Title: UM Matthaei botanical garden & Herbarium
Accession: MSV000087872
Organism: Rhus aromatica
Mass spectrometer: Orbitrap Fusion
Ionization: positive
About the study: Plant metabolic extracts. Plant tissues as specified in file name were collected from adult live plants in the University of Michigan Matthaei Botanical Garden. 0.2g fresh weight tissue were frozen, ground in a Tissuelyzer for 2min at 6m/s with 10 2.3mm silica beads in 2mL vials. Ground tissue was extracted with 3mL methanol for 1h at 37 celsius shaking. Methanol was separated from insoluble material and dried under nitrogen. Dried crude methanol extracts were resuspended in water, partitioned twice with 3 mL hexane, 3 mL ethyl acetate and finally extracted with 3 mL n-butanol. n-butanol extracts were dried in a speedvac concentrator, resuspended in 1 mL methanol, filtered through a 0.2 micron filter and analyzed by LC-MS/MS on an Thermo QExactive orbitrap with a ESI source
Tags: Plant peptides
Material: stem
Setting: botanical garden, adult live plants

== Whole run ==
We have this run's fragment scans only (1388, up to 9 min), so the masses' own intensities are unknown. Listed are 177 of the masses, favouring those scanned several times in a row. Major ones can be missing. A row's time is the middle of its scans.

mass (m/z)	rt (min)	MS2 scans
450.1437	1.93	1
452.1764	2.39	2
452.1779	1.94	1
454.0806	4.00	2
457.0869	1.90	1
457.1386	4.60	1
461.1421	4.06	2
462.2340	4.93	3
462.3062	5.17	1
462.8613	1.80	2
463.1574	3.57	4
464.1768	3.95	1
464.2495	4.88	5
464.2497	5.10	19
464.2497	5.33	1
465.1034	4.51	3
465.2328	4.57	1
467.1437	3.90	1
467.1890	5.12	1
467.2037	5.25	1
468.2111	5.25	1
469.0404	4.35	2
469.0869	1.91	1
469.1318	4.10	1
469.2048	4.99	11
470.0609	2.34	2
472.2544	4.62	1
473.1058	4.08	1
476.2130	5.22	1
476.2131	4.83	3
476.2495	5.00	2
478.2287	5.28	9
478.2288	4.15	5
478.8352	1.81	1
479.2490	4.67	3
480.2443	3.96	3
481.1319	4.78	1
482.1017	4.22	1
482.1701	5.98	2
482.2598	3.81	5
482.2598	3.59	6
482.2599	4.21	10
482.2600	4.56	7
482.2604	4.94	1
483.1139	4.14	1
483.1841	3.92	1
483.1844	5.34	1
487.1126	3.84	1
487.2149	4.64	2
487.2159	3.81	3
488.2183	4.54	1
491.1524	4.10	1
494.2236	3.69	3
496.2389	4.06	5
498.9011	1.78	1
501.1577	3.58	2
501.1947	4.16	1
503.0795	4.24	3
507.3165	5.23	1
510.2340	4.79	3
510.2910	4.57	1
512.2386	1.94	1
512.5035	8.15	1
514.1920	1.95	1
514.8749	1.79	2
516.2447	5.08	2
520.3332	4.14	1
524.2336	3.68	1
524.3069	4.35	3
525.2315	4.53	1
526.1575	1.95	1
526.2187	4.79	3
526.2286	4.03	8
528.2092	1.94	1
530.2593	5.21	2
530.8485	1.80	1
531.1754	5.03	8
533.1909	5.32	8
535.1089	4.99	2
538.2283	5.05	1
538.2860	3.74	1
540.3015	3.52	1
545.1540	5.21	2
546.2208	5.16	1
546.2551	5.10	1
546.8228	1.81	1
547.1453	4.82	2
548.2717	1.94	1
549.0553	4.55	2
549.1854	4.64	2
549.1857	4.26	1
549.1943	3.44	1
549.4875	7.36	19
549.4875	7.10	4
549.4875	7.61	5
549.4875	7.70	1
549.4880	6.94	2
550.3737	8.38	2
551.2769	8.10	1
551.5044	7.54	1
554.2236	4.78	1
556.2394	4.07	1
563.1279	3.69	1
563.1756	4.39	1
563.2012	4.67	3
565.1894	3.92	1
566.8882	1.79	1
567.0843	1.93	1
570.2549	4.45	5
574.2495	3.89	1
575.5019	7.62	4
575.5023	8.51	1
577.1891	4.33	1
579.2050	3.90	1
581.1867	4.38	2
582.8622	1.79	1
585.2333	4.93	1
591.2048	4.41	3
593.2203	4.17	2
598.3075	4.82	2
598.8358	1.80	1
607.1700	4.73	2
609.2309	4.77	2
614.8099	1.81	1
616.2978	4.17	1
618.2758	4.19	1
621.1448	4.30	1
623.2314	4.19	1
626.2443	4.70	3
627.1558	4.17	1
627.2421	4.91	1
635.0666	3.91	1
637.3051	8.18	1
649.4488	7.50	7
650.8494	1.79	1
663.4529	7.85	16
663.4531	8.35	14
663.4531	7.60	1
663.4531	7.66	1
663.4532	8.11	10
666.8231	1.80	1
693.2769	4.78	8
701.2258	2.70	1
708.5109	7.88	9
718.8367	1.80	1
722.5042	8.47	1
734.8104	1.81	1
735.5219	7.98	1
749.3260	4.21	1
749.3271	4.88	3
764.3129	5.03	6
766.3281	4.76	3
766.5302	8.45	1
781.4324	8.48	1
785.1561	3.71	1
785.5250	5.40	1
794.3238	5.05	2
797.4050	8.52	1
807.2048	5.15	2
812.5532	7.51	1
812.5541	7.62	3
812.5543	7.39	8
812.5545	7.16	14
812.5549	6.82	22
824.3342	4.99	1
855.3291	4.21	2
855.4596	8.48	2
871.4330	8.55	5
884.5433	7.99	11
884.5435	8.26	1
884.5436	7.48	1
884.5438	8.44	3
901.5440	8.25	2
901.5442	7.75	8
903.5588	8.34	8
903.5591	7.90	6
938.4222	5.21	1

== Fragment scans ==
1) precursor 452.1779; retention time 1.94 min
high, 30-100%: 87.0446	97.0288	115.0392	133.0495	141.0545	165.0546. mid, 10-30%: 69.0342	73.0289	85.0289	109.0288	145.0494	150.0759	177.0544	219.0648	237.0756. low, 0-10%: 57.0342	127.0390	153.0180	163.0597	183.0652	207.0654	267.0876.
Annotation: [M+NH4]+ of C18H26O12; a weak lead is COc1cc(OC2OC(COC3OCC(O)(CO)C3O)C(O)C(O)C2O)ccc1O or something close to it.
Chance of each structure for C18H26O12 [M+NH4]+: COc1cc(OC2OC(COC3OCC(O)(CO)C3O)C(O)C(O)C2O)ccc1O, p=32% | COc1cc(OC2OC(CO)C(O)C(O)C2OC2OCC(O)(CO)C2O)ccc1O, p=5% | other, p=63%
Peak formulas, by exact mass: 237.0756 C12H13O5+ | 219.0648 C12H11O4+ | 207.0654 C11H11O4+ | 183.0652 C9H11O4+ | 177.0544 C10H9O3+ | 165.0546 C9H9O3+ | 163.0597 C6H11O5+ | 153.0180 C7H5O4+ | 150.0759 C5H12NO4+ | 145.0494 C6H9O4+ | 141.0545 C7H9O3+ | 133.0495 C5H9O4+ | 127.0390 C6H7O3+ | 115.0392 C5H7O3+ | 109.0288 C6H5O2+ | 97.0288 C5H5O2+ | 87.0446 C4H7O2+ | 85.0289 C4H5O2+ | 73.0289 C3H5O2+ | 69.0342 C4H5O+ | 57.0342 C3H5O+

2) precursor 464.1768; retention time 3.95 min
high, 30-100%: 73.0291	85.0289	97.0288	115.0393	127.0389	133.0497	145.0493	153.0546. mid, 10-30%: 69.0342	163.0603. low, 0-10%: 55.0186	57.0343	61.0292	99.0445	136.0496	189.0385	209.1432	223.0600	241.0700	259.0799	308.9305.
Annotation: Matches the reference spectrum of Gaultherin. Formula C19H26O12, ion [M+NH4]+, structure COC(=O)c1ccccc1OC1OC(COC2OCC(O)C(O)C2O)C(O)C(O)C1O. No standard was run, so an isomer is possible.
Peak formulas, by exact mass: 241.0700 C11H13O6+ | 223.0600 C11H11O5+ | 163.0603 C6H11O5+ | 153.0546 C8H9O3+ | 145.0493 C6H9O4+ | 133.0497 C5H9O4+ | 127.0389 C6H7O3+ | 115.0393 C5H7O3+ | 99.0445 C5H7O2+ | 97.0288 C5H5O2+ | 85.0289 C4H5O2+ | 73.0291 C3H5O2+ | 69.0342 C4H5O+ | 61.0292 C2H5O2+ | 57.0343 C3H5O+

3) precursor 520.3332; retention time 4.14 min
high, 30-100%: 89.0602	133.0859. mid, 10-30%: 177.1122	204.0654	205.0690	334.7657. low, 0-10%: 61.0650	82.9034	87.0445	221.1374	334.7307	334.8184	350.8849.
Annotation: [M+NH4]+ of C22H46O12: undecaethylene glycol, OCCOCCOCCOCCOCCOCCOCCOCCOCCOCCOCCO. Class: Organooxygen compounds.
Chance of each structure for C22H46O12 [M+NH4]+: undecaethylene glycol, OCCOCCOCCOCCOCCOCCOCCOCCOCCOCCOCCO, p=92% | other, p=8%
Peak formulas, by exact mass: 221.1374 C10H21O5+ (*CCOCCOCCOCCOCCO) | 204.0654 C11H10NO3+ | 177.1122 C8H17O4+ (*CCOCCOCCOCCO) | 133.0859 C6H13O3+ (*CCOCCOCCO) | 89.0602 C4H9O2+ (*CCOCCO) | 87.0445 C4H7O2+ | 61.0650 C3H9O+

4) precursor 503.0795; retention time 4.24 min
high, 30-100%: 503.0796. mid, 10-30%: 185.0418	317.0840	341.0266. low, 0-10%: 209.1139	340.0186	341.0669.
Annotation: [M+Na]+ of C21H20O13; a weak lead is Myricetin-3-O-galactoside, O=c1c(OC2OC(CO)C(O)C(O)C2O)c(-c2cc(O)c(O)c(O)c2)oc2cc(O)cc(O)c12 or something close to it.
Peak formulas, by exact mass: 503.0796 precursor | 341.0669 C18H13O7+ | 341.0266 C15H10NaO8+ | 340.0186 C15H9NaO8+• | 185.0418 C6H10NaO5+

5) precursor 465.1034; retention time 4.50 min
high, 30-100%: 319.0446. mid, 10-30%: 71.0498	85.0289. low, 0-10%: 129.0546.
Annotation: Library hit: Myricitrin; C21H20O12; [M+H]+; CC1OC(Oc2c(-c3cc(O)c(O)c(O)c3)oc3cc(O)cc(O)c3c2=O)C(O)C(O)C1O. Stereochemistry is not determined.
Peak formulas, by exact mass: 319.0446 C15H11O8+ | 129.0546 C6H9O3+ | 85.0289 C4H5O2+ | 71.0498 C4H7O+

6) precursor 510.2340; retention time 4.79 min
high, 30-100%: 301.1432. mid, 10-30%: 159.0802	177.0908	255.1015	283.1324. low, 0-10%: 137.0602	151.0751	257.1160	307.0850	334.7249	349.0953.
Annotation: [M+NH4]+ of C25H32O10; a weak lead is COc1cc(C2Oc3c(OC)cc(CCCO)cc3C2COC2OC(CO)C(O)C2O)ccc1O or something close to it. Class: 2-arylbenzofuran flavonoids.
Peak formulas, by exact mass: 301.1432 C18H21O4+ | 283.1324 C18H19O3+ | 255.1015 C16H15O3+ | 177.0908 C11H13O2+ | 159.0802 C11H11O+ | 151.0751 C9H11O2+

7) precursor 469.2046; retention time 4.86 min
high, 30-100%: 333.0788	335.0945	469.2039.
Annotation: C21H34NaO10+; most likely C21H34O10 as [M+Na]+. No structure assigned.
Chance of each structure for C21H34O10 [M+Na]+: CC1(C)C2CC=C(COC3OC(COC4OC(CO)C(O)C4O)C(O)C(O)C3O)C1C2, p=10% | CC1(C)C2CC=C(COC3OC(COC4OCC(O)C(O)C4O)C(O)C(O)C3O)C1C2, p=7% | other, p=83%
Peak formulas, by exact mass: 469.2039 precursor | 335.0945 C11H20NaO10+ | 333.0788 C11H18NaO10+

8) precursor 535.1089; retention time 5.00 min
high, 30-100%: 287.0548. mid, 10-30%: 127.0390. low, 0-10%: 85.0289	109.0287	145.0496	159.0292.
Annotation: [M+H]+ of C24H22O14; probably UNII-Y21Y84KXUM, O=C(O)CC(=O)OCC1OC(Oc2c(-c3ccc(O)cc3)oc3cc(O)cc(O)c3c2=O)C(O)C(O)C1O or a near isomer. Class: Flavonoids.
Peak formulas, by exact mass: 287.0548 C15H11O6+ | 159.0292 C6H7O5+ | 127.0390 C6H7O3+ | 109.0287 C6H5O2+ | 85.0289 C4H5O2+

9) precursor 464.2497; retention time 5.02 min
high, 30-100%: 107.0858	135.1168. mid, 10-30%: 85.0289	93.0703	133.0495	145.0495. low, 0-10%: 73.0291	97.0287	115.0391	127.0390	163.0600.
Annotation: [M+NH4]+, C21H34O10, CC1(C)C2CC=C(COC3OC(COC4OCC(O)C(O)C4O)C(O)C(O)C3O)C1C2, [(1S,5R)-6,6-Dimethylbicyclo[3.1.1]hept-2-en-2-yl]methyl 6-O-alpha-L-arabinopyranosyl-beta-D-glucopyranoside [level 2] Alternative with the same formula: CC1(C)C2CC=C(COC3OC(COC4OCC(O)(CO)C4O)C(O)C(O)C3O)C1C2. Compound class: Lipids and lipid-like molecules / Prenol lipids.
Peak formulas, by exact mass: 163.0600 C6H11O5+ | 145.0495 C6H9O4+ | 135.1168 C10H15+ | 133.0495 C5H9O4+ | 127.0390 C6H7O3+ | 115.0391 C5H7O3+ | 107.0858 C8H11+ | 97.0287 C5H5O2+ | 93.0703 C7H9+ | 85.0289 C4H5O2+ | 73.0291 C3H5O2+

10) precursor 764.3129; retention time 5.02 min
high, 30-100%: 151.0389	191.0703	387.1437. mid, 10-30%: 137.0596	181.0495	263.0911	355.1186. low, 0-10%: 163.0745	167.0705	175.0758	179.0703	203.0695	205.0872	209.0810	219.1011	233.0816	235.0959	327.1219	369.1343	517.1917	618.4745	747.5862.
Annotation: [M+NH4]+ of C37H46O16; a weak lead is COc1cc(C2OC(c3cc(OC)c(OC(CO)C(O)c4ccc(OC5OC(CO)C(O)C(O)C5O)c(OC)c4)c(OC)c3)C3COCC23)ccc1O or something close to it. Class: Lignan glycosides.
Peak formulas, by exact mass: 387.1437 C21H23O7+ | 369.1343 C21H21O6+ | 355.1186 C20H19O6+ | 327.1219 C19H19O5+ | 263.0911 C14H15O5+ | 235.0959 C13H15O4+ | 233.0816 C13H13O4+ | 205.0872 C12H13O3+ | 191.0703 C11H11O3+ | 181.0495 C9H9O4+ | 179.0703 C10H11O3+ | 175.0758 C11H11O2+ | 167.0705 C9H11O3+ | 151.0389 C8H7O3+ | 137.0596 C8H9O2+

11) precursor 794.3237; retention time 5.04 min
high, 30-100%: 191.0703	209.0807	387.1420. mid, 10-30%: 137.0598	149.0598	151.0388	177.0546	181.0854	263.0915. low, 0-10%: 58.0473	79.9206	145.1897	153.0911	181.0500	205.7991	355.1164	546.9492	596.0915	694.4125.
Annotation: [M+NH4]+ of C38H48O17; a weak lead is COc1cc(C(O)C(CO)Oc2c(OC)cc(C3OC(c4cc(OC)c(O)c(OC)c4)C4COCC34)cc2OC)ccc1OC1OC(CO)C(O)C(O)C1O or something close to it. Class: Lignan glycosides.
Peak formulas, by exact mass: 596.0915 C24H22NO17+ | 355.1164 C20H19O6+ | 263.0915 C14H15O5+ | 209.0807 C11H13O4+ | 191.0703 C11H11O3+ | 181.0854 C10H13O3+ | 181.0500 C9H9O4+ | 177.0546 C10H9O3+ | 153.0911 C9H13O2+ | 151.0388 C8H7O3+ | 149.0598 C9H9O2+ | 137.0598 C8H9O2+

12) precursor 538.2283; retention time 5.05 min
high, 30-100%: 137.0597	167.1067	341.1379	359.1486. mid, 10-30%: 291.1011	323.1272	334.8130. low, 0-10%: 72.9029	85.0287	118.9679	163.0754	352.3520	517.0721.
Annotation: [M+NH4]+ of C26H32O11; probably Matairesinoside, COc1cc(CC2COC(=O)C2Cc2ccc(OC3OC(CO)C(O)C(O)C3O)c(OC)c2)ccc1O or a near isomer. Class: Lignan glycosides.
Peak formulas, by exact mass: 359.1486 C20H23O6+ | 341.1379 C20H21O5+ | 291.1011 C19H15O3+ | 167.1067 C10H15O2+ | 163.0754 C10H11O2+ | 137.0597 C8H9O2+ | 85.0287 C4H5O2+

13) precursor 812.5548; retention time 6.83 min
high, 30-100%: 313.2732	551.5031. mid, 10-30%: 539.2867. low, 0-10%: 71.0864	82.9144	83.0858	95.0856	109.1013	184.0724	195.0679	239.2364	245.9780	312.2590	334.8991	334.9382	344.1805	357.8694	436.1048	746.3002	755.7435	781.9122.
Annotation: [M+NH4]+ of SQDG 16:0_16:0, C41H78O12S (rule-based lipid annotation).
Peak formulas, by exact mass: 551.5031 C35H67O4+ | 539.2867 C25H47O10S+ | 313.2732 C19H37O3+ | 239.2364 C16H31O+ | 109.1013 C8H13+ | 83.0858 C6H11+

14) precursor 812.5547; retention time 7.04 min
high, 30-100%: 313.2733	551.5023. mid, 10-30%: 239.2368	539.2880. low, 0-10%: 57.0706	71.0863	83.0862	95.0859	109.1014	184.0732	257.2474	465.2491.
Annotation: [M+NH4]+ of SQDG 16:0_16:0, C41H78O12S (rule-based lipid annotation).
Peak formulas, by exact mass: 551.5023 C35H67O4+ | 539.2880 C25H47O10S+ | 313.2733 C19H37O3+ | 239.2368 C16H31O+ | 71.0863 C5H11+ | 57.0706 C4H9+

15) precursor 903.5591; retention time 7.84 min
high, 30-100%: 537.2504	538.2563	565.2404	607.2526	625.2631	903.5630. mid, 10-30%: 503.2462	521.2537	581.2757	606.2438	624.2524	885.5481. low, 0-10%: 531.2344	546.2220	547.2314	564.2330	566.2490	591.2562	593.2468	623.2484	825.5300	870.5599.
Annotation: [M+H]+ of C55H74N4O7; a weak lead is C=Cc1c(C)c2cc3nc(c4c5nc(cc6[nH]c(cc1[nH]2)c(C)c6CC)C(C)=C5C(=O)OC4(O)C(=O)OC)C(CCC(=O)OCC=C(C)CCCC(C)CCCC(C)CCCC(C)C)C3C or something close to it. Class: Tetrapyrroles and derivatives.
Peak formulas, by exact mass: 903.5630 precursor | 825.5300 C53H69N4O4+ (loss of C2H6O3) | 625.2631 C35H37N4O7+ | 623.2484 C35H35N4O7+ | 607.2526 C35H35N4O6+ | 581.2757 C34H37N4O5+ | 546.2220 C30H32N3O7+ | 538.2563 C29H36N3O7+ | 537.2504 C32H33N4O4+

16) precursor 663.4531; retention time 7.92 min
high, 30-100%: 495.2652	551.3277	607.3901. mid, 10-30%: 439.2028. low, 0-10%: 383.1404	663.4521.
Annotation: C42H63O4P, seen as [M+H]+. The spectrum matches Tris(2,4-di-tert-butylphenyl)phosphate, CC(C)(C)c1ccc(OP(=O)(Oc2ccc(C(C)(C)C)cc2C(C)(C)C)Oc2ccc(C(C)(C)C)cc2C(C)(C)C)c(C(C)(C)C)c1 (MSI level 2). Belongs to Organic acids and derivatives > Organic phosphoric acids and derivatives.
Peak formulas, by exact mass: 663.4521 precursor | 607.3901 C38H56O4P+ (loss of C4H8) | 551.3277 C34H48O4P+ | 495.2652 C30H40O4P+ | 439.2028 C26H32O4P+ | 383.1404 C22H24O4P+

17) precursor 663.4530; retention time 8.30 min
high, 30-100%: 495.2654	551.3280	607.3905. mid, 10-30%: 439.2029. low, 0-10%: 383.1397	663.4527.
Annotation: [M+H]+ of Tris(2,4-di-tert-butylphenyl)phosphate (C42H63O4P); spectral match. CC(C)(C)c1ccc(OP(=O)(Oc2ccc(C(C)(C)C)cc2C(C)(C)C)Oc2ccc(C(C)(C)C)cc2C(C)(C)C)c(C(C)(C)C)c1. Belongs to Organic acids and derivatives / Organic phosphoric acids and derivatives.
Peak formulas, by exact mass: 663.4527 precursor | 607.3905 C38H56O4P+ (loss of C4H8) | 551.3280 C34H48O4P+ | 495.2654 C30H40O4P+ | 439.2029 C26H32O4P+ | 383.1397 C22H24O4P+

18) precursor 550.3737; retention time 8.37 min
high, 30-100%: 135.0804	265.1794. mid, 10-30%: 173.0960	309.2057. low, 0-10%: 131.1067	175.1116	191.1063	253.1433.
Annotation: Tentatively CCCCOCCOCC(O)COc1ccc(C(C)(C)c2ccc(OCC(O)COCCCC)cc2)cc1 (C31H48O7, [M+NH4]+). Class: Benzene and substituted derivatives.
Chance of each structure for C31H48O7 [M+NH4]+: CCCCOCCOCC(O)COc1ccc(C(C)(C)c2ccc(OCC(O)COCCCC)cc2)cc1, p=65% | CC(C)COCCOCC(O)COc1ccc(C(C)(C)c2ccc(OCC(O)COCC(C)C)cc2)cc1 (in silico), p=3% | other, p=32%
Peak formulas, by exact mass: 309.2057 C18H29O4+ | 265.1794 C16H25O3+ | 253.1433 C14H21O4+ | 173.0960 C12H13O+ | 135.0804 C9H11O+ | 131.1067 C7H15O2+

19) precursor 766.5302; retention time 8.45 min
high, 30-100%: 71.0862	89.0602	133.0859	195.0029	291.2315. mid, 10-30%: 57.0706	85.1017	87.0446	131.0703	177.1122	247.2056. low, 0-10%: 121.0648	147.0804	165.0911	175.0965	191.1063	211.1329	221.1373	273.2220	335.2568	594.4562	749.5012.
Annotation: [M+NH4]+ of C39H72O13; a weak lead is CCCCCCCCCc1ccc(OCCOCCOCCOCCOCCOCCOCCOCCOCCOCCOCCOCCO)cc1 or something close to it.
Chance of each structure for C39H72O13 [M+NH4]+: CCCCCCCCCc1ccc(OCCOCCOCCOCCOCCOCCOCCOCCOCCOCCOCCOCCO)cc1, p=33% | CCCCCCC(C)(C)c1ccc(OCCOCCOCCOCCOCCOCCOCCOCCOCCOCCOCCOCCO)cc1, p=4% | other, p=63%
Peak formulas, by exact mass: 594.4562 C31H64NO9+ | 335.2568 C21H35O3+ | 291.2315 C19H31O2+ | 273.2220 C19H29O+ | 247.2056 C17H27O+ | 191.1063 C12H15O2+ | 177.1122 C8H17O4+ | 175.0965 C8H15O4+ | 165.0911 C10H13O2+ | 147.0804 C10H11O+ | 133.0859 C6H13O3+ | 131.0703 C6H11O3+ | 121.0648 C8H9O+ | 89.0602 C4H9O2+ | 87.0446 C4H7O2+ | 85.1017 C6H13+ | 71.0862 C5H11+ | 57.0706 C4H9+

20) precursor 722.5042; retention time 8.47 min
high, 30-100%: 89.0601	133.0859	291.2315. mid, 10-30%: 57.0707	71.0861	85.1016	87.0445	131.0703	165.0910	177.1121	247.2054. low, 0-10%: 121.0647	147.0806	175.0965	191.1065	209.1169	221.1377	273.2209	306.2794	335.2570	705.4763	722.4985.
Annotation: [M+NH4]+ of C37H68O12; a weak lead is CCCCCCCCCc1ccc(OCCOCCOCCOCCOCCOCCOCCOCCOCCOCCOCCO)cc1 or something close to it. Class: Phenol ethers.
Chance of each structure for C37H68O12 [M+NH4]+: CCCCCCCCCc1ccc(OCCOCCOCCOCCOCCOCCOCCOCCOCCOCCOCCO)cc1, p=37% | CCCCCCC(C)(C)c1ccc(OCCOCCOCCOCCOCCOCCOCCOCCOCCOCCOCCO)cc1, p=11% | CCC(C)CCC(CC)c1ccc(OCCOCCOCCOCCOCCOCCOCCOCCOCCOCCOCCO)cc1, p=6% | other, p=46%
Peak formulas, by exact mass: 722.4985 precursor | 705.4763 C37H69O12+ (loss of NH3) | 335.2570 C21H35O3+ | 306.2794 C20H36NO+ | 291.2315 C19H31O2+ | 273.2209 C19H29O+ | 247.2054 C17H27O+ | 221.1377 C10H21O5+ | 209.1169 C12H17O3+ | 191.1065 C12H15O2+ | 177.1121 C8H17O4+ | 175.0965 C8H15O4+ | 165.0910 C10H13O2+ | 147.0806 C10H11O+ | 133.0859 C6H13O3+ | 131.0703 C6H11O3+ | 121.0647 C8H9O+ | 89.0601 C4H9O2+ | 87.0445 C4H7O2+ | 85.1016 C6H13+ | 71.0861 C5H11+ | 57.0707 C4H9+

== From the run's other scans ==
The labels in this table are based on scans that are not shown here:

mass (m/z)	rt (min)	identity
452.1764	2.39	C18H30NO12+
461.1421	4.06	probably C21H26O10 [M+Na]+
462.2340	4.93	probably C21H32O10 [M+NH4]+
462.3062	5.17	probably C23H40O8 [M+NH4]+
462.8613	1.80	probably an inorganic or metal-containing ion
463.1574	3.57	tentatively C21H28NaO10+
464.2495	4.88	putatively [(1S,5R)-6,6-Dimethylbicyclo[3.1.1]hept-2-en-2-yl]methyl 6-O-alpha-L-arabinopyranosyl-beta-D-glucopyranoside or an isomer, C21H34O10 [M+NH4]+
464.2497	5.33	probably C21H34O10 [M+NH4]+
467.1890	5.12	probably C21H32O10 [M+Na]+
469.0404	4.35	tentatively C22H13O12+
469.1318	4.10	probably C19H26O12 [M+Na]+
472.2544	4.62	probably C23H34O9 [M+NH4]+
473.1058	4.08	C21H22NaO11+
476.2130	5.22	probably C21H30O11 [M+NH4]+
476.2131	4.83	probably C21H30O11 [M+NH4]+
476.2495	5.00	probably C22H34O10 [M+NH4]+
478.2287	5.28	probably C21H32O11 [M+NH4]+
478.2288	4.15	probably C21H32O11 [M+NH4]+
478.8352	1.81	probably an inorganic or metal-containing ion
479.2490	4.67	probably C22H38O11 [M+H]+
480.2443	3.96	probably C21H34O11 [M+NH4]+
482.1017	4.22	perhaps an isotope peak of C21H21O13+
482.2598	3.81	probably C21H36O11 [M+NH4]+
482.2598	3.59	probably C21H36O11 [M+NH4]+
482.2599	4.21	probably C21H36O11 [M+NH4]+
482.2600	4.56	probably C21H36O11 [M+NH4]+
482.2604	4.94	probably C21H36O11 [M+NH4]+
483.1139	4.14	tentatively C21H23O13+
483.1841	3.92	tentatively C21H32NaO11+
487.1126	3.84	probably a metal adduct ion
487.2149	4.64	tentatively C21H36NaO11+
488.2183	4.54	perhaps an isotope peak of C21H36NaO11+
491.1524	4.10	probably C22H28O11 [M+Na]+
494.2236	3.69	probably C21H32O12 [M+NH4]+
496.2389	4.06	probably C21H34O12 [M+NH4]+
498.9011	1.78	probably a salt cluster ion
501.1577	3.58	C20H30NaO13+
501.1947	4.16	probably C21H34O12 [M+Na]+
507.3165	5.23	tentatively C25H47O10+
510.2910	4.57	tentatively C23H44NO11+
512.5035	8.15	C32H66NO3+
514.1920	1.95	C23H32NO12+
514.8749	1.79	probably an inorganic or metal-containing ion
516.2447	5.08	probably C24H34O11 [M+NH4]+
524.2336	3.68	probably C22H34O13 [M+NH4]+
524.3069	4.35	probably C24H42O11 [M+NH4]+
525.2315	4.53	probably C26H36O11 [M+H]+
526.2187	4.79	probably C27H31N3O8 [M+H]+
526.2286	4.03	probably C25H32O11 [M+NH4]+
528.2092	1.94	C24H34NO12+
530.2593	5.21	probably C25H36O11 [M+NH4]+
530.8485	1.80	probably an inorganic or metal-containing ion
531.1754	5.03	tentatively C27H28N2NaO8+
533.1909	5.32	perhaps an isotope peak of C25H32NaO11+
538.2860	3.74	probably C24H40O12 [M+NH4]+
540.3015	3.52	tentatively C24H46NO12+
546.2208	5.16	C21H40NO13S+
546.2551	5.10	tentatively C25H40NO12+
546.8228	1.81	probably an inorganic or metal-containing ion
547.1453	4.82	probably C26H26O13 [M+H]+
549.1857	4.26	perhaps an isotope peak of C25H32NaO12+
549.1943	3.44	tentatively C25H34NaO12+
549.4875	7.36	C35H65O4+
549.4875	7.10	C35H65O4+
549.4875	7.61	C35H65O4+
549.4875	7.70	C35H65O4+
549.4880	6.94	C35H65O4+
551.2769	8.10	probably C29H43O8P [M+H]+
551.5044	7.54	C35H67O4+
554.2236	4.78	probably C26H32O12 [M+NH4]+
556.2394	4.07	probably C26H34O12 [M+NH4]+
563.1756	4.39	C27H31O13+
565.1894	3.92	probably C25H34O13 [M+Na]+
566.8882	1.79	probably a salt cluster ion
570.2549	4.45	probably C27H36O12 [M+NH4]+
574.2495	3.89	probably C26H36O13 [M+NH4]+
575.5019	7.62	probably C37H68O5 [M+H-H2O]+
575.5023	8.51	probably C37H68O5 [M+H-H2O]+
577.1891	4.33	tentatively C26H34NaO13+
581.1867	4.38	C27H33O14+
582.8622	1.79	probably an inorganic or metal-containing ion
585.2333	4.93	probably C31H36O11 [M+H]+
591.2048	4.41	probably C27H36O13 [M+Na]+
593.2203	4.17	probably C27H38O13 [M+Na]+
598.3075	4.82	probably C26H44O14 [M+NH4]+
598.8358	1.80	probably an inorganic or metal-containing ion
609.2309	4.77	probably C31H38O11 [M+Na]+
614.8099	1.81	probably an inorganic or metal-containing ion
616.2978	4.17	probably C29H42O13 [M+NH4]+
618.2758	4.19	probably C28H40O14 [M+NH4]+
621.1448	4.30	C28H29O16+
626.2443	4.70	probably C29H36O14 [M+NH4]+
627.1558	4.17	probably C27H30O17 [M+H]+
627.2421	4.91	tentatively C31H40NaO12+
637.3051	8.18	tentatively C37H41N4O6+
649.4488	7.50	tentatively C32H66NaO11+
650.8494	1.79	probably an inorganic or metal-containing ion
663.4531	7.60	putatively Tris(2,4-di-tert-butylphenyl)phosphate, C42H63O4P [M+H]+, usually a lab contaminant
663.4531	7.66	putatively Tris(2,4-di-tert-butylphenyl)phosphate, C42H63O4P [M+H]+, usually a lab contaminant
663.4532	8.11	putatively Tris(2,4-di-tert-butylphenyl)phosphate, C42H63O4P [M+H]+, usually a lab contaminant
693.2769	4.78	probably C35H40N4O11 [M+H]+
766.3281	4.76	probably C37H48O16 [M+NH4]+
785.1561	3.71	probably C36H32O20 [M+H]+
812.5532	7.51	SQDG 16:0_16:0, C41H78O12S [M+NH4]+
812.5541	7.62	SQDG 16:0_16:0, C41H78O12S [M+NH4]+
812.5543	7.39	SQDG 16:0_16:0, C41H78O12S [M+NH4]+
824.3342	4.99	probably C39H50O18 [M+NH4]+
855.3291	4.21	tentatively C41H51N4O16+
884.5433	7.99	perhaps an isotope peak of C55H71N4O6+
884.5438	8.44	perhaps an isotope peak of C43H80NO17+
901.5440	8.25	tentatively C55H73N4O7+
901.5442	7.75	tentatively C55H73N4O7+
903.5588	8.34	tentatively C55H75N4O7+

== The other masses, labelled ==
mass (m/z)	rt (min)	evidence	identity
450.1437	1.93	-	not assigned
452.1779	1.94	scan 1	tentatively COc1cc(OC2OC(COC3OCC(O)(CO)C3O)C(O)C(O)C2O)ccc1O or an isomer, C18H26O12 [M+NH4]+
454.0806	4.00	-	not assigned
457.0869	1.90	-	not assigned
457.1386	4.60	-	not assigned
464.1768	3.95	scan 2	putatively Gaultherin or an isomer, C19H26O12 [M+NH4]+
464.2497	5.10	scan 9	putatively [(1S,5R)-6,6-Dimethylbicyclo[3.1.1]hept-2-en-2-yl]methyl 6-O-alpha-L-arabinopyranosyl-beta-D-glucopyranoside or an isomer, C21H34O10 [M+NH4]+
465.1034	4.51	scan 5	putatively Myricitrin or an isomer, C21H20O12 [M+H]+
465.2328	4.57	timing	probably [M+H]+ of the molecule that gives 482.2600 (C21H36O11)
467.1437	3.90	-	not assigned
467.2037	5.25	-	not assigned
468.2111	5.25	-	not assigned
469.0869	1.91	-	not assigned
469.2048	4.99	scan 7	probably C21H34O10 [M+Na]+
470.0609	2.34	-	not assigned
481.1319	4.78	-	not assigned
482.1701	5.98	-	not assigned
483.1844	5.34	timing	probably [M+Na]+ of the molecule that gives 478.2287 (C21H32O11)
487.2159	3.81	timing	probably [M+Na]+ of the molecule that gives 482.2598 (C21H36O11)
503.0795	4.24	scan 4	tentatively Myricetin-3-O-galactoside or an isomer, C21H20O13 [M+Na]+
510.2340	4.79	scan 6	tentatively COc1cc(C2Oc3c(OC)cc(CCCO)cc3C2COC2OC(CO)C(O)C2O)ccc1O or an isomer, C25H32O10 [M+NH4]+
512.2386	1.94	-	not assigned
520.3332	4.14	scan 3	undecaethylene glycol, C22H46O12 [M+NH4]+, usually a lab contaminant
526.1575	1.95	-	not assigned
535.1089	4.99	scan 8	likely UNII-Y21Y84KXUM or an isomer, C24H22O14 [M+H]+
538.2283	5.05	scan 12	likely Matairesinoside or an isomer, C26H32O11 [M+NH4]+
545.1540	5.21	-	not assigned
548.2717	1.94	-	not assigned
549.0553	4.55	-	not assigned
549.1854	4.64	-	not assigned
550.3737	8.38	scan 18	tentatively CCCCOCCOCC(O)COc1ccc(C(C)(C)c2ccc(OCC(O)COCCCC)cc2)cc1, C31H48O7 [M+NH4]+, usually a lab contaminant
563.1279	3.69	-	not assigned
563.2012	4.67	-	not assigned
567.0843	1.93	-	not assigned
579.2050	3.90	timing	probably [M+Na]+ of the molecule that gives 574.2495 (C26H36O13)
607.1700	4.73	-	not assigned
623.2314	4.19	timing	probably [M+Na]+ of the molecule that gives 618.2758 (C28H40O14)
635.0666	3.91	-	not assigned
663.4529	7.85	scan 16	putatively Tris(2,4-di-tert-butylphenyl)phosphate, C42H63O4P [M+H]+, usually a lab contaminant
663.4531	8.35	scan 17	putatively Tris(2,4-di-tert-butylphenyl)phosphate, C42H63O4P [M+H]+, usually a lab contaminant
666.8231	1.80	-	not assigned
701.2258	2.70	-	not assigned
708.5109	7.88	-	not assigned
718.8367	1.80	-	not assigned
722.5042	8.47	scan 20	tentatively CCCCCCCCCc1ccc(OCCOCCOCCOCCOCCOCCOCCOCCOCCOCCOCCO)cc1 or an isomer, C37H68O12 [M+NH4]+, usually a lab contaminant
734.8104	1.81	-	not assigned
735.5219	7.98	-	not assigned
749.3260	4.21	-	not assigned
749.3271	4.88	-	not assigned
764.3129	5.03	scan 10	tentatively COc1cc(C2OC(c3cc(OC)c(OC(CO)C(O)c4ccc(OC5OC(CO)C(O)C(O)C5O)c(OC)c4)c(OC)c3)C3COCC23)ccc1O or an isomer, C37H46O16 [M+NH4]+
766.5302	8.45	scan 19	tentatively CCCCCCCCCc1ccc(OCCOCCOCCOCCOCCOCCOCCOCCOCCOCCOCCOCCO)cc1 or an isomer, C39H72O13 [M+NH4]+, usually a lab contaminant
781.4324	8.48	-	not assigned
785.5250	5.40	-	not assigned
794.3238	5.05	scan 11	tentatively COc1cc(C(O)C(CO)Oc2c(OC)cc(C3OC(c4cc(OC)c(O)c(OC)c4)C4COCC34)cc2OC)ccc1OC1OC(CO)C(O)C(O)C1O or an isomer, C38H48O17 [M+NH4]+
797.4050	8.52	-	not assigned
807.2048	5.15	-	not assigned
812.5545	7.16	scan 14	SQDG 16:0_16:0, C41H78O12S [M+NH4]+
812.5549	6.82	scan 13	SQDG 16:0_16:0, C41H78O12S [M+NH4]+
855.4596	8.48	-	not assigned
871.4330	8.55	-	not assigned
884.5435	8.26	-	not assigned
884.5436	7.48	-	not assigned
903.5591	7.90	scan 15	tentatively C=Cc1c(C)c2cc3nc(c4c5nc(cc6[nH]c(cc1[nH]2)c(C)c6CC)C(C)=C5C(=O)OC4(O)C(=O)OC)C(CCC(=O)OCC=C(C)CCCC(C)CCCC(C)CCCC(C)C)C3C or an isomer, C55H74N4O7 [M+H]+
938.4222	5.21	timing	probably [2M+NH4]+ of the molecule that gives 478.2287 (C21H32O11)

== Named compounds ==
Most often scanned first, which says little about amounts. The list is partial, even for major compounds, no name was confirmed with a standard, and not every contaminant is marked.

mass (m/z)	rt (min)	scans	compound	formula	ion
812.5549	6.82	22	SQDG 16:0_16:0	C41H78O12S	[M+NH4]+
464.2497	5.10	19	putatively [(1S,5R)-6,6-Dimethylbicyclo[3.1.1]hept-2-en-2-yl]methyl 6-O-alpha-L-arabinopyranosyl-beta-D-glucopyranoside or an isomer	C21H34O10	[M+NH4]+
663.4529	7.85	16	putatively Tris(2,4-di-tert-butylphenyl)phosphate, usually a lab contaminant	C42H63O4P	[M+H]+
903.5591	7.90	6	tentatively C=Cc1c(C)c2cc3nc(c4c5nc(cc6[nH]c(cc1[nH]2)c(C)c6CC)C(C)=C5C(=O)OC4(O)C(=O)OC)C(CCC(=O)OCC=C(C)CCCC(C)CCCC(C)CCCC(C)C)C3C or an isomer	C55H74N4O7	[M+H]+
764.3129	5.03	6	tentatively COc1cc(C2OC(c3cc(OC)c(OC(CO)C(O)c4ccc(OC5OC(CO)C(O)C(O)C5O)c(OC)c4)c(OC)c3)C3COCC23)ccc1O or an isomer	C37H46O16	[M+NH4]+
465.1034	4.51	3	putatively Myricitrin or an isomer	C21H20O12	[M+H]+
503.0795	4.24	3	tentatively Myricetin-3-O-galactoside or an isomer	C21H20O13	[M+Na]+
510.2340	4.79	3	tentatively COc1cc(C2Oc3c(OC)cc(CCCO)cc3C2COC2OC(CO)C(O)C2O)ccc1O or an isomer	C25H32O10	[M+NH4]+
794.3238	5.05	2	tentatively COc1cc(C(O)C(CO)Oc2c(OC)cc(C3OC(c4cc(OC)c(O)c(OC)c4)C4COCC34)cc2OC)ccc1OC1OC(CO)C(O)C(O)C1O or an isomer	C38H48O17	[M+NH4]+
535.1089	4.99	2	likely UNII-Y21Y84KXUM or an isomer	C24H22O14	[M+H]+
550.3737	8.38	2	tentatively CCCCOCCOCC(O)COc1ccc(C(C)(C)c2ccc(OCC(O)COCCCC)cc2)cc1, usually a lab contaminant	C31H48O7	[M+NH4]+
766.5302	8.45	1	tentatively CCCCCCCCCc1ccc(OCCOCCOCCOCCOCCOCCOCCOCCOCCOCCOCCOCCO)cc1 or an isomer, usually a lab contaminant	C39H72O13	[M+NH4]+
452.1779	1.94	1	tentatively COc1cc(OC2OC(COC3OCC(O)(CO)C3O)C(O)C(O)C2O)ccc1O or an isomer	C18H26O12	[M+NH4]+
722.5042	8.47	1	tentatively CCCCCCCCCc1ccc(OCCOCCOCCOCCOCCOCCOCCOCCOCCOCCOCCO)cc1 or an isomer, usually a lab contaminant	C37H68O12	[M+NH4]+
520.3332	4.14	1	undecaethylene glycol, usually a lab contaminant	C22H46O12	[M+NH4]+
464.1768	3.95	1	putatively Gaultherin or an isomer	C19H26O12	[M+NH4]+
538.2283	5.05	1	likely Matairesinoside or an isomer	C26H32O11	[M+NH4]+